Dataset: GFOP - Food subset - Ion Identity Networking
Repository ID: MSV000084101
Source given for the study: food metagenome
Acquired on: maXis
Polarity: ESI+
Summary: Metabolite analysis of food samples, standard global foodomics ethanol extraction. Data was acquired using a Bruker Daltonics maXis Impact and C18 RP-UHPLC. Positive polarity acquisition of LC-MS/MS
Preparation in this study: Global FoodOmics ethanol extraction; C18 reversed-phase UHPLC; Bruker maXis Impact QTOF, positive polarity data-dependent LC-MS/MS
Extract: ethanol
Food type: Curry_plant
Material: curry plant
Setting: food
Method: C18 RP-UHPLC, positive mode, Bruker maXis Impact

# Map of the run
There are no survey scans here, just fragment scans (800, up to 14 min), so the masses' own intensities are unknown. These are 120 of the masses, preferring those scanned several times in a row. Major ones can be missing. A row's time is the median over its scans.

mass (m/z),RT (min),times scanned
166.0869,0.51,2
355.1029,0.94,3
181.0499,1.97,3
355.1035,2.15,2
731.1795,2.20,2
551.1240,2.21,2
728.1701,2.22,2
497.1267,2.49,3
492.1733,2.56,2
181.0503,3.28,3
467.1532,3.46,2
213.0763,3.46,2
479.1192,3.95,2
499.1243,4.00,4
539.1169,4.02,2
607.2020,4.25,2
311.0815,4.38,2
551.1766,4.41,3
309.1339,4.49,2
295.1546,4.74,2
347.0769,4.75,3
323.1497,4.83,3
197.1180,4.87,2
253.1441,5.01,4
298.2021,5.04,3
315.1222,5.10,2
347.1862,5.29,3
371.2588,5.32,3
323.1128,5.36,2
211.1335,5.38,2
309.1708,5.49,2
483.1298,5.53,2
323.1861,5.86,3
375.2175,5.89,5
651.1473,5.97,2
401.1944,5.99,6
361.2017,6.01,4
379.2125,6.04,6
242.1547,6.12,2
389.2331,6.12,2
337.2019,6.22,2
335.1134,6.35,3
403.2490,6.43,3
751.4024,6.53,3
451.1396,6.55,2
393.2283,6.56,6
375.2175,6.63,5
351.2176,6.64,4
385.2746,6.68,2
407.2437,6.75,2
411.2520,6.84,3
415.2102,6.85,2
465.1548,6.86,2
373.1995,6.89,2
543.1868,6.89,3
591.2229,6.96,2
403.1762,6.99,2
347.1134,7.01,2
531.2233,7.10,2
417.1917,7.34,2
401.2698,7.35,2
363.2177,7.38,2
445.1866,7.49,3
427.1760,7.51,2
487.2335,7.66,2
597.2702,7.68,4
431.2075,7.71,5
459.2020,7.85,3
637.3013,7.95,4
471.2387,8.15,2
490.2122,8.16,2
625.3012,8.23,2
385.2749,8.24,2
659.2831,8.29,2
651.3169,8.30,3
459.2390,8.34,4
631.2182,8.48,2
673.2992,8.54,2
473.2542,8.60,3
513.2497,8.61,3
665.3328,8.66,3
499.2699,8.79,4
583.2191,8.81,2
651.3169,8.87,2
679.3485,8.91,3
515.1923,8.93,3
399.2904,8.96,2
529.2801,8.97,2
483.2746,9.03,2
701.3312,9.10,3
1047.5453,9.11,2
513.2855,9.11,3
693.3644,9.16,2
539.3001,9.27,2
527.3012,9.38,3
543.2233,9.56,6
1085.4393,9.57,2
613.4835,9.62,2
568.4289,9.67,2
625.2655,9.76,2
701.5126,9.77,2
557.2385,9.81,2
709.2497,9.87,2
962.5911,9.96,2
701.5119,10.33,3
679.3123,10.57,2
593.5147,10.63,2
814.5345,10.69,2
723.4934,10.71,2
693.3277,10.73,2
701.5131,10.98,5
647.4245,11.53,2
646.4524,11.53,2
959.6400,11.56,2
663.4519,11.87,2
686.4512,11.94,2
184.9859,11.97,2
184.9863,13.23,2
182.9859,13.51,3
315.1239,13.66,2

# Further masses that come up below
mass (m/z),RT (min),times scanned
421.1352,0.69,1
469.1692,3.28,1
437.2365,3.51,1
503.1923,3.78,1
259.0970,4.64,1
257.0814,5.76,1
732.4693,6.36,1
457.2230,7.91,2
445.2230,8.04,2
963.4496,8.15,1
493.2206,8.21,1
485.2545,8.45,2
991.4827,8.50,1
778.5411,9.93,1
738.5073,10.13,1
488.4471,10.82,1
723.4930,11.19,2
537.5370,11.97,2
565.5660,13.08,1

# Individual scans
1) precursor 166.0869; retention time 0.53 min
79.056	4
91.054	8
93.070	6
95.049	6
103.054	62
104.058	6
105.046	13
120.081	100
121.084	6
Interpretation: Neutral formula C9H11NO2 ([M+H]+); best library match Phenylalanine, SMILES NC(Cc1ccccc1)C(=O)O. Class: Carboxylic acids and derivatives.
Annotated peaks: 91.054 C7H7+ benzyl/tropylium; 93.070 C7H9+ (piece *Cc1ccccc1); 95.049 C6H7O+ (loss of C3H5NO); 103.054 C8H7+ (loss of CH5NO2); 120.081 C8H10N+ phenylalanine immonium

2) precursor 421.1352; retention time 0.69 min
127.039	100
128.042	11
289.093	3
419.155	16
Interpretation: [M+H]+ of C17H24O12; a weak lead is Cc1occc(=O)c1OC1OC(COC2OCC(O)(CO)C2O)C(O)C(O)C1O or something close to it. Confidence 0.61.
Annotated peaks: 127.039 C6H7O3+
Ranked candidates for C17H24O12 [M+H]+: Cc1occc(=O)c1OC1OC(COC2OCC(O)(CO)C2O)C(O)C(O)C1O, p=0.12; other, p=0.88

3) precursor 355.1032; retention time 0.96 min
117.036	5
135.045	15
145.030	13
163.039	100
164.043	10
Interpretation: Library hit: Chlorogenic Acid; C16H18O9; [M+H]+; O=C(C=Cc1ccc(O)c(O)c1)OC1CC(O)(C(=O)O)CC(O)C1O. Alternative with the same formula: Cryptochlorogenic acid (O=C(C=Cc1ccc(O)c(O)c1)OC1C(O)CC(O)(C(=O)O)CC1O). Belongs to Organooxygen compounds.
Annotated peaks: 135.045 C8H7O2+; 163.039 C9H7O3+

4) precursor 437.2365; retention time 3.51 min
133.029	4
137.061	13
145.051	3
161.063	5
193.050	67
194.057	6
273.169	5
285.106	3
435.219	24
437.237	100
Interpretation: Likely Nonaethylene glycol, OCCOCCOCCOCCOCCOCCOCCOCCOCCO (C18H38O10, [M+Na]+). Confidence 0.72. Class: Organooxygen compounds. This ion alone may not settle the call.
Annotated peaks: 133.029 C8H5O2+; 193.050 C10H9O4+; 273.169 C12H26NaO5+; 437.237 C18H38NaO10+ (precursor)

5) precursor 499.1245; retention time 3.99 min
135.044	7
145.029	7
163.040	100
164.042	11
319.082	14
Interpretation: Isochlorogenic acid A, C25H24O12, [M+H-H2O]+, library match (level 2). SMILES c1c(C=CC(=O)OC2CC(O)(C(=O)O)CC(OC(=O)C=Cc3ccc(O)c(O)c3)C2O)ccc(O)c1O The isomer Cynarin (O=C(C=Cc1ccc(O)c(O)c1)OC1CC(OC(=O)C=Cc2ccc(O)c(O)c2)(C(=O)O)CC(O)C1O) fits about as well. Class: Organooxygen compounds.
Annotated peaks: 135.044 C8H7O2+; 145.029 C9H5O2+; 163.040 C9H7O3+; 319.082 C16H15O7+

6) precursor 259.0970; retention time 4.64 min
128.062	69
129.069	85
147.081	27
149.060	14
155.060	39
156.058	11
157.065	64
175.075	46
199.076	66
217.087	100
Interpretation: [M+H]+ of C15H14O4; best candidate, uncertain: Acetomenaphthone, CC(=O)Oc1cc(C)c(OC(C)=O)c2ccccc12. Confidence 0.58. Class: Naphthalenes.
Annotated peaks: 128.062 C10H8+•; 147.081 C10H11O+; 149.060 C9H9O2+; 156.058 C11H8O+•; 157.065 C11H9O+; 175.075 C11H11O2+ (loss of C4H4O2); 199.076 C13H11O2+ (loss of C2H4O2); 217.087 C13H13O3+ (loss of C2H2O)
Ranked candidates for C15H14O4 [M+H]+: Acetomenaphthone, CC(=O)Oc1cc(C)c(OC(C)=O)c2ccccc12, p=0.58; (4-acetyloxy-3-methylnaphthalen-2-yl) acetate, CC(=O)Oc1cc2ccccc2c(OC(C)=O)c1C, p=0.04; (5-acetyloxy-6-methylnaphthalen-1-yl) acetate, CC(=O)Oc1cccc2c(OC(C)=O)c(C)ccc12, p=0.03; other, p=0.35

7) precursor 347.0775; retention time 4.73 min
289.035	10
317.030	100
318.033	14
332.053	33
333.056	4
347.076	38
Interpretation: COc1c(O)c(OC)c2oc(-c3ccc(O)c(O)c3)cc(=O)c2c1O or a close isomer (C17H14O8, [M+H]+). Confidence 0.93. Class: Flavonoids.
Annotated peaks: 289.035 C14H9O7+ (loss of C3H6O); 317.030 C15H9O8+ (loss of C2H6); 332.053 C16H12O8+•; 347.076 C17H15O8+ (precursor)

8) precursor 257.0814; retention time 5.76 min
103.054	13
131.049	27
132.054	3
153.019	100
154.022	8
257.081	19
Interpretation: [M+H]+ of Pinocembrin (C15H12O4); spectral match. O=C1CC(c2ccccc2)Oc2cc(O)cc(O)c21. Class: Phenylpropanoids and polyketides / Flavonoids.
Annotated peaks: 103.054 C8H7+; 131.049 C9H7O+; 153.019 C7H5O4+; 257.081 C15H13O4+ (precursor)

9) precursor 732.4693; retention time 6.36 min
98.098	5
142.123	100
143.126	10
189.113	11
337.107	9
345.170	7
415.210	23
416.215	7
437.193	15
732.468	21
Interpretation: Tentative: Spinosyn A (C41H65NO10, [M+H]+), CCC1CCCC(OC2CCC(N(C)C)C(C)O2)C(C)C(=O)C2=CC3C(C=CC4CC(OC5OC(C)C(OC)C(OC)C5OC)CC43)C2CC(=O)O1, or a close isomer. (Organooxygen compounds).
Annotated peaks: 98.098 C6H12N+; 142.123 C8H16NO+; 189.113 C9H17O4+; 732.468 C41H66NO10+ (precursor)

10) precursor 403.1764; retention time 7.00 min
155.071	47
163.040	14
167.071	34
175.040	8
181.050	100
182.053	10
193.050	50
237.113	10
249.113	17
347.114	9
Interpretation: [M+H]+ of C22H26O7. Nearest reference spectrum Arzanol, CCc1oc(=O)c(Cc2c(O)c(CC=C(C)C)c(O)c(C(C)=O)c2O)c(O)c1C; the fit is partial, so an isomer is as likely. Class: Organic oxygen compounds > Organooxygen compounds.
Annotated peaks: 181.050 C9H9O4+; 193.050 C10H9O4+; 237.113 C13H17O4+; 249.113 C14H17O4+; 347.114 C18H19O7+ (loss of C4H8)

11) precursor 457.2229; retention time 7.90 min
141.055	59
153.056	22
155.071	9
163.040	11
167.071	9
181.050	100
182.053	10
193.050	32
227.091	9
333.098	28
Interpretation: [M+H]+ of C26H32O7; a weak lead is CC(=O)c1c(O)c(CC=C(C)CCC=C(C)C)c(O)c(Cc2c(O)c(C)c(C)oc2=O)c1O or something close to it. Confidence 0.52. Class: Prenol lipids.
Annotated peaks: 141.055 C7H9O3+; 153.056 C8H9O3+; 163.040 C9H7O3+; 181.050 C9H9O4+; 193.050 C10H9O4+; 227.091 C11H15O5+; 333.098 C17H17O7+
Ranked candidates for C26H32O7 [M+H]+: CC(=O)c1c(O)c(CC=C(C)CCC=C(C)C)c(O)c(Cc2c(O)c(C)c(C)oc2=O)c1O, p=0.41; other, p=0.59

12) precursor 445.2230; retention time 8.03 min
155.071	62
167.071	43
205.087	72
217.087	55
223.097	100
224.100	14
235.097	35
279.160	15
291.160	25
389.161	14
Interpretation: [M+H]+ of C25H32O7; best candidate, uncertain: CCc1oc(=O)c(Cc2c(O)c(CC=C(C)C)c(O)c(C(=O)C(C)CC)c2O)c(O)c1C. Confidence 0.52. Class: Organooxygen compounds.
Annotated peaks: 205.087 C12H13O3+; 217.087 C13H13O3+; 223.097 C12H15O4+; 235.097 C13H15O4+; 279.160 C16H23O4+; 291.160 C17H23O4+; 389.161 C21H25O7+ (loss of C4H8)
Ranked candidates for C25H32O7 [M+H]+: CCc1oc(=O)c(Cc2c(O)c(CC=C(C)C)c(O)c(C(=O)C(C)CC)c2O)c(O)c1C, p=0.52; CCc1oc(=O)c(Cc2c(O)c3c(c(C(=O)C(C)CC)c2O)OC(C)(C)CC3)c(O)c1C, p=0.03; other, p=0.45

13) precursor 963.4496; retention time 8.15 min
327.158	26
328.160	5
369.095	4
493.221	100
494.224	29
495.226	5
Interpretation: [2M+Na]+ of C27H34O7; a weak lead is CCc1oc(=O)c(Cc2c(O)c(CC=C(C)CCC=C(C)C)c(O)c(C(C)=O)c2O)c(O)c1C or something close to it. Confidence 0.51. Class: Prenol lipids. This ion alone may not settle the call.
Annotated peaks: 327.158 C18H24NaO4+; 369.095 C18H18NaO7+

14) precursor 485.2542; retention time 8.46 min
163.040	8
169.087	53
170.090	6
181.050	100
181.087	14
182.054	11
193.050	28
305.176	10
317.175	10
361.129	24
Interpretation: [M+H]+ of C28H36O7; a weak lead is CCCc1oc(=O)c(Cc2c(O)c(CC=C(C)CCC=C(C)C)c(O)c(C(C)=O)c2O)c(O)c1C or something close to it. Confidence 0.52. Class: Prenol lipids.
Annotated peaks: 163.040 C9H7O3+; 169.087 C9H13O3+; 181.050 C9H9O4+; 181.087 C10H13O3+; 193.050 C10H9O4+; 305.176 C18H25O4+; 317.175 C19H25O4+; 361.129 C19H21O7+
Ranked candidates for C28H36O7 [M+H]+: CCCc1oc(=O)c(Cc2c(O)c(CC=C(C)CCC=C(C)C)c(O)c(C(C)=O)c2O)c(O)c1C, p=0.35; other, p=0.65

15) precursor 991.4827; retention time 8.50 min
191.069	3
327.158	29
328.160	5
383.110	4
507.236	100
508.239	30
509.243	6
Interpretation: Elutes with scan 14, and the two masses fit one molecule, C28H36O7, as [M+H]+ there and [2M+Na]+ here. [2M+Na]+ of C28H36O7; a weak lead is CCCc1oc(=O)c(Cc2c(O)c(CC=C(C)CCC=C(C)C)c(O)c(C(C)=O)c2O)c(O)c1C or something close to it. Confidence 0.51. Class: Prenol lipids. This ion alone may not settle the call.
Annotated peaks: 327.158 C18H24NaO4+

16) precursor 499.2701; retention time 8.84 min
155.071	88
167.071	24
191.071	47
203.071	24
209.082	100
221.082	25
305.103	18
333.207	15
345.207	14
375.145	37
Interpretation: [M+H]+ of C29H38O7; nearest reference CCc1oc(=O)c(Cc2c(O)c(CC=C(C)CCC=C(C)C)c(O)c(C(=O)C(C)C)c2O)c(O)c1C, or a close isomer. Compound class: Lipids and lipid-like molecules > Prenol lipids.
Annotated peaks: 191.071 C11H11O3+; 209.082 C11H13O4+; 221.082 C12H13O4+; 305.103 C16H17O6+; 333.207 C20H29O4+; 345.207 C21H29O4+; 375.145 C20H23O7+

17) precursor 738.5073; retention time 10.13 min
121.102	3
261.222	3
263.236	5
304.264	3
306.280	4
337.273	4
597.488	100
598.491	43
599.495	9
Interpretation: Fragments are those of a phosphatidylethanolamine. Mass fits PE 36:5, C41H72NO8P, as [M+H]+.
Annotated peaks: 597.488 C39H65O4+

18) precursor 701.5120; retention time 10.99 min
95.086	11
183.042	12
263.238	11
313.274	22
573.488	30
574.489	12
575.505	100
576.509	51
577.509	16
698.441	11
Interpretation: [M+H]+ of C39H73O8P; a weak lead is 1-palmitoyl-2-linoleoyl-glycero-3-phosphoethanol, CCCCCC=CCC=CCCCCCCCC(=O)OC(COC(=O)CCCCCCCCCCCCCCC)COP(=O)(O)OCC or something close to it. Confidence 0.55. Class: Glycerophospholipids.
Annotated peaks: 95.086 C7H11+; 183.042 C5H12O5P+; 263.238 C18H31O+; 313.274 C19H37O3+; 573.488 C37H65O4+; 575.505 C37H67O4+; 576.509 C37H68O4+•

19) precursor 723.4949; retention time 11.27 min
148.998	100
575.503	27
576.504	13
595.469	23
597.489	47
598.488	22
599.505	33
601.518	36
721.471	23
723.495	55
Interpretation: [M+Na]+ of C39H73O8P; a weak lead is CCCCCC=CCC=CCCCCCCCC(=O)OCC(COP(=O)(O)OCC)OC(=O)CCCCCCCCCCCCCCC or something close to it. Confidence 0.52. Class: Glycerophospholipids. This ion alone may not settle the call.
Annotated peaks: 148.998 C2H7NaO4P+; 599.505 C37H68NaO4+; 601.518 C37H70NaO4+; 723.495 C39H73NaO8P+ (precursor)

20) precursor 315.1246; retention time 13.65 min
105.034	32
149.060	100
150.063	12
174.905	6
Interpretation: Likely Diethylene glycol dibenzoate, O=C(OCCOCCOC(=O)c1ccccc1)c1ccccc1 or a close isomer (C18H18O5, [M+H]+). Confidence 0.89.
Annotated peaks: 105.034 C7H5O+; 149.060 C9H9O2+
Ranked candidates for C18H18O5 [M+H]+: Diethylene glycol dibenzoate, O=C(OCCOCCOC(=O)c1ccccc1)c1ccccc1, p=0.42; other, p=0.58

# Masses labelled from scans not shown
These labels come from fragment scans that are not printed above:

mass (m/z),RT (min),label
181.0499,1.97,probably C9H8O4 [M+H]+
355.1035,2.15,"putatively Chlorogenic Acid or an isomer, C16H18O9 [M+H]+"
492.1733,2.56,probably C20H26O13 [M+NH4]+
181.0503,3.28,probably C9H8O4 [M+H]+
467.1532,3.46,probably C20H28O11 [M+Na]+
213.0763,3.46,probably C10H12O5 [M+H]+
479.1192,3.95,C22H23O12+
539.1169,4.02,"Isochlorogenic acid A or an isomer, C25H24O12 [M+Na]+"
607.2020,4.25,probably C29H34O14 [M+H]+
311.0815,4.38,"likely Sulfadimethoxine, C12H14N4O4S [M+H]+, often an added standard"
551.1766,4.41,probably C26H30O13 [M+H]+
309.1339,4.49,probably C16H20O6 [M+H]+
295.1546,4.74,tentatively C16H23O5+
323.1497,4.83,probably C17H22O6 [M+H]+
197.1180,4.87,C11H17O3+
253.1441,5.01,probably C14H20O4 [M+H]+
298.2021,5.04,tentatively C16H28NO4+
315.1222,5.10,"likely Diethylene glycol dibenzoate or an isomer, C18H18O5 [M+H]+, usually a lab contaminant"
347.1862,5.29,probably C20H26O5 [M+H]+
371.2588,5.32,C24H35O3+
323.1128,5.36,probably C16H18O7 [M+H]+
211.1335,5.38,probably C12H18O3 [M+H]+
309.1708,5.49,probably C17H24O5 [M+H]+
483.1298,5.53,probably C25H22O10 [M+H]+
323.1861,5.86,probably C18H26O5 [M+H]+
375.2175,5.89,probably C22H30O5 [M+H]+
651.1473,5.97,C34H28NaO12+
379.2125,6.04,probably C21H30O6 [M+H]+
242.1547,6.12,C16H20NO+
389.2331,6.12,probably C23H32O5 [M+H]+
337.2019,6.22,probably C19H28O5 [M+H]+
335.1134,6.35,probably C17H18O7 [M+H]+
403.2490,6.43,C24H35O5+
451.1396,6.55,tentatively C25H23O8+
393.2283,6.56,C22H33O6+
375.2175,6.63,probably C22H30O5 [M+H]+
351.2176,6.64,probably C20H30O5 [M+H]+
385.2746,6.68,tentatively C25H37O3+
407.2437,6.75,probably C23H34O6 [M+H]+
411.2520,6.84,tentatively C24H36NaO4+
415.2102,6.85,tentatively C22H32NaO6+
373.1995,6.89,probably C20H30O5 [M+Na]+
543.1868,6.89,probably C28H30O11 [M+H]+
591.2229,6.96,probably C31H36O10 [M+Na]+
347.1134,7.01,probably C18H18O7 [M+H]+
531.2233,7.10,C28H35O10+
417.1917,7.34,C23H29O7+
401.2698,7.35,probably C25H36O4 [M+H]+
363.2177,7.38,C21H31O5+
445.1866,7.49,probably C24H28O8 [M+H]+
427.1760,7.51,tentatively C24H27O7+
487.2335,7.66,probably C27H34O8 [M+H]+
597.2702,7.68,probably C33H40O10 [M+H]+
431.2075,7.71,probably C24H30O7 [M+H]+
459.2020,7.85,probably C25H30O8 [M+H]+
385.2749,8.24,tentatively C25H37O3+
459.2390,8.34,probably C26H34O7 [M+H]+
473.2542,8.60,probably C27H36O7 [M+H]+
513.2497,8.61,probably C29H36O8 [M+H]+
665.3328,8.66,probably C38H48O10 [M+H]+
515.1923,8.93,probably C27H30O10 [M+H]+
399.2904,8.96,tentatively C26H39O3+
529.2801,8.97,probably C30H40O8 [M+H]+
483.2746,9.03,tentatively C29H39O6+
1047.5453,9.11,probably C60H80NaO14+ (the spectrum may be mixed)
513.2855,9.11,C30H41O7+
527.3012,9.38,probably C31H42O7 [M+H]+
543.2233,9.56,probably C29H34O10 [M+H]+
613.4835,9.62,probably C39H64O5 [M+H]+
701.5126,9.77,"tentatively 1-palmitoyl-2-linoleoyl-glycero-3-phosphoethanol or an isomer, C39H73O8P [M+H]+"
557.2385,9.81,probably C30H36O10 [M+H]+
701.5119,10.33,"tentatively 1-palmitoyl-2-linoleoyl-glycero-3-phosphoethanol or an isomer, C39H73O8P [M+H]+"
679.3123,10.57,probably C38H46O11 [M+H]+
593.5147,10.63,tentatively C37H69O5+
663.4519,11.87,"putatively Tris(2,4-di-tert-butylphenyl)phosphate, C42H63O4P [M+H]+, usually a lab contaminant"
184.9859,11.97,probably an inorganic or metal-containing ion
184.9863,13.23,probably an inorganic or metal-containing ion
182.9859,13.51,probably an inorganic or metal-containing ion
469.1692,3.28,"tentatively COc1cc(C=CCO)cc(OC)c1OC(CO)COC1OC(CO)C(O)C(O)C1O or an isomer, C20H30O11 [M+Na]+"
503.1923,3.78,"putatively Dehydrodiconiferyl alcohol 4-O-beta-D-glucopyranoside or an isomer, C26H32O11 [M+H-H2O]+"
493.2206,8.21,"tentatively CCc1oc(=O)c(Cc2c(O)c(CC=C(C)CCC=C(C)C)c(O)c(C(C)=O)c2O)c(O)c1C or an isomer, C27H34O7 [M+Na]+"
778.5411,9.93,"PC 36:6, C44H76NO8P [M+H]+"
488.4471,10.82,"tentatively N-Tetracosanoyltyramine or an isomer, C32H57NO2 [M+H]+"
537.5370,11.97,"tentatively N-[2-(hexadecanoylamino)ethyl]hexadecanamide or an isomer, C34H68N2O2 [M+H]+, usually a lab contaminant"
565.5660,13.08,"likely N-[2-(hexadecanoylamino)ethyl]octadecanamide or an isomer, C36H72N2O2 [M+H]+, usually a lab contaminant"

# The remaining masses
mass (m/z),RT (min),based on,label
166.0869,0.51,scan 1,"putatively Phenylalanine, C9H11NO2 [M+H]+"
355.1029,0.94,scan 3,"putatively Chlorogenic Acid or an isomer, C16H18O9 [M+H]+"
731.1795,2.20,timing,probably [2M+Na]+ of the molecule that gives 355.1035 (putatively Chlorogenic Acid or an isomer)
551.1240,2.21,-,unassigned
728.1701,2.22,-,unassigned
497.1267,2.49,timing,probably [M+Na]+ of the molecule that gives 492.1733 (C20H26O13)
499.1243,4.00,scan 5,"putatively Isochlorogenic acid A or an isomer, C25H24O12 [M+H-H2O]+"
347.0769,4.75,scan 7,"COc1c(O)c(OC)c2oc(-c3ccc(O)c(O)c3)cc(=O)c2c1O or an isomer, C17H14O8 [M+H]+"
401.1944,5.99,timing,probably [M+Na]+ of the molecule that gives 379.2125 (C21H30O6)
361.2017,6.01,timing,probably [M+H-H2O]+ of the molecule that gives 379.2125 (C21H30O6)
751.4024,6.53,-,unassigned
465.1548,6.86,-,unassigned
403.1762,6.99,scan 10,"tentatively Arzanol or an isomer, C22H26O7 [M+H]+"
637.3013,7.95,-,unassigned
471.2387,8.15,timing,probably [M+H]+ of the molecule that gives 493.2206 (C27H34O7)
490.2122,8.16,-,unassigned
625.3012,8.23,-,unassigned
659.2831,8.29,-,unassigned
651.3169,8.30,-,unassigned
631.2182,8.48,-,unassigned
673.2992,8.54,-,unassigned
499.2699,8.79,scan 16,"tentatively CCc1oc(=O)c(Cc2c(O)c(CC=C(C)CCC=C(C)C)c(O)c(C(=O)C(C)C)c2O)c(O)c1C or an isomer, C29H38O7 [M+H]+"
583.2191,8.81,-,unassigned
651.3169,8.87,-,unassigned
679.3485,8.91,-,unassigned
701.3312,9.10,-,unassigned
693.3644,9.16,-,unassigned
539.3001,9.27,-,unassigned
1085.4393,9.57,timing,probably [2M+H]+ of the molecule that gives 543.2233 (C29H34O10)
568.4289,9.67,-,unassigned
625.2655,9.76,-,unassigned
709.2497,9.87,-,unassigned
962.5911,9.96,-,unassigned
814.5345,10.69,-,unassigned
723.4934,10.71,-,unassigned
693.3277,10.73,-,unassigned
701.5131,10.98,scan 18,"tentatively 1-palmitoyl-2-linoleoyl-glycero-3-phosphoethanol or an isomer, C39H73O8P [M+H]+"
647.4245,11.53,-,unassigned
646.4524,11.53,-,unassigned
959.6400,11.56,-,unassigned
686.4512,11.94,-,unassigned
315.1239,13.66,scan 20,"likely Diethylene glycol dibenzoate or an isomer, C18H18O5 [M+H]+, usually a lab contaminant"
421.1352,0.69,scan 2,"tentatively Cc1occc(=O)c1OC1OC(COC2OCC(O)(CO)C2O)C(O)C(O)C1O or an isomer, C17H24O12 [M+H]+"
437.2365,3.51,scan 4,"likely Nonaethylene glycol, C18H38O10 [M+Na]+, usually a lab contaminant"
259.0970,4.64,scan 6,"tentatively Acetomenaphthone, C15H14O4 [M+H]+"
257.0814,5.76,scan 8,"putatively Pinocembrin, C15H12O4 [M+H]+"
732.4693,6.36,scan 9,"tentatively Spinosyn A or an isomer, C41H65NO10 [M+H]+"
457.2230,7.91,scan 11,"tentatively CC(=O)c1c(O)c(CC=C(C)CCC=C(C)C)c(O)c(Cc2c(O)c(C)c(C)oc2=O)c1O or an isomer, C26H32O7 [M+H]+"
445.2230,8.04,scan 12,"tentatively CCc1oc(=O)c(Cc2c(O)c(CC=C(C)C)c(O)c(C(=O)C(C)CC)c2O)c(O)c1C, C25H32O7 [M+H]+"
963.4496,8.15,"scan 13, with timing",probably [2M+Na]+ of the molecule that gives 493.2206 (C27H34O7)
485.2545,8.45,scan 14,"tentatively CCCc1oc(=O)c(Cc2c(O)c(CC=C(C)CCC=C(C)C)c(O)c(C(C)=O)c2O)c(O)c1C or an isomer, C28H36O7 [M+H]+"
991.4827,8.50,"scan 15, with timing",probably [2M+Na]+ of the molecule that gives 485.2545 (C28H36O7)
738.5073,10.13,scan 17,"PE 36:5, C41H72NO8P [M+H]+"
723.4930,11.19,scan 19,"tentatively CCCCCC=CCC=CCCCCCCCC(=O)OCC(COP(=O)(O)OCC)OC(=O)CCCCCCCCCCCCCCC or an isomer, C39H73O8P [M+Na]+"

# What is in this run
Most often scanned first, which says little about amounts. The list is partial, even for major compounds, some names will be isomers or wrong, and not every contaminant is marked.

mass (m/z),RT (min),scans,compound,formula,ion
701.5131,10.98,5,tentatively 1-palmitoyl-2-linoleoyl-glycero-3-phosphoethanol or an isomer,C39H73O8P,[M+H]+
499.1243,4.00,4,putatively Isochlorogenic acid A or an isomer,C25H24O12,[M+H-H2O]+
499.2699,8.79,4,tentatively CCc1oc(=O)c(Cc2c(O)c(CC=C(C)CCC=C(C)C)c(O)c(C(=O)C(C)C)c2O)c(O)c1C or an isomer,C29H38O7,[M+H]+
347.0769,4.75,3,COc1c(O)c(OC)c2oc(-c3ccc(O)c(O)c3)cc(=O)c2c1O or an isomer,C17H14O8,[M+H]+
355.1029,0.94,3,putatively Chlorogenic Acid or an isomer,C16H18O9,[M+H]+
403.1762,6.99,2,tentatively Arzanol or an isomer,C22H26O7,[M+H]+
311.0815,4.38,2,"likely Sulfadimethoxine, often an added standard",C12H14N4O4S,[M+H]+
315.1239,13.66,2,"likely Diethylene glycol dibenzoate or an isomer, usually a lab contaminant",C18H18O5,[M+H]+
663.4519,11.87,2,"putatively Tris(2,4-di-tert-butylphenyl)phosphate, usually a lab contaminant",C42H63O4P,[M+H]+
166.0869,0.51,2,putatively Phenylalanine,C9H11NO2,[M+H]+
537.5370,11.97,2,"tentatively N-[2-(hexadecanoylamino)ethyl]hexadecanamide or an isomer, usually a lab contaminant",C34H68N2O2,[M+H]+
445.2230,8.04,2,tentatively CCc1oc(=O)c(Cc2c(O)c(CC=C(C)C)c(O)c(C(=O)C(C)CC)c2O)c(O)c1C,C25H32O7,[M+H]+
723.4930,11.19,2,tentatively CCCCCC=CCC=CCCCCCCCC(=O)OCC(COP(=O)(O)OCC)OC(=O)CCCCCCCCCCCCCCC or an isomer,C39H73O8P,[M+Na]+
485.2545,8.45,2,tentatively CCCc1oc(=O)c(Cc2c(O)c(CC=C(C)CCC=C(C)C)c(O)c(C(C)=O)c2O)c(O)c1C or an isomer,C28H36O7,[M+H]+
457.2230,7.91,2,tentatively CC(=O)c1c(O)c(CC=C(C)CCC=C(C)C)c(O)c(Cc2c(O)c(C)c(C)oc2=O)c1O or an isomer,C26H32O7,[M+H]+
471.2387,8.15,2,tentatively CCc1oc(=O)c(Cc2c(O)c(CC=C(C)CCC=C(C)C)c(O)c(C(C)=O)c2O)c(O)c1C or an isomer,C27H34O7,probably [M+H]+
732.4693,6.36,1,tentatively Spinosyn A or an isomer,C41H65NO10,[M+H]+
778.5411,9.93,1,PC 36:6,C44H76NO8P,[M+H]+
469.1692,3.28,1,tentatively COc1cc(C=CCO)cc(OC)c1OC(CO)COC1OC(CO)C(O)C(O)C1O or an isomer,C20H30O11,[M+Na]+
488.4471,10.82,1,tentatively N-Tetracosanoyltyramine or an isomer,C32H57NO2,[M+H]+
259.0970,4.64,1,tentatively Acetomenaphthone,C15H14O4,[M+H]+
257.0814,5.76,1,putatively Pinocembrin,C15H12O4,[M+H]+
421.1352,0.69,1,tentatively Cc1occc(=O)c1OC1OC(COC2OCC(O)(CO)C2O)C(O)C(O)C1O or an isomer,C17H24O12,[M+H]+
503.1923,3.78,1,putatively Dehydrodiconiferyl alcohol 4-O-beta-D-glucopyranoside or an isomer,C26H32O11,[M+H-H2O]+
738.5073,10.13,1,PE 36:5,C41H72NO8P,[M+H]+
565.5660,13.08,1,"likely N-[2-(hexadecanoylamino)ethyl]octadecanamide or an isomer, usually a lab contaminant",C36H72N2O2,[M+H]+
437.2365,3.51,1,"likely Nonaethylene glycol, usually a lab contaminant",C18H38O10,[M+Na]+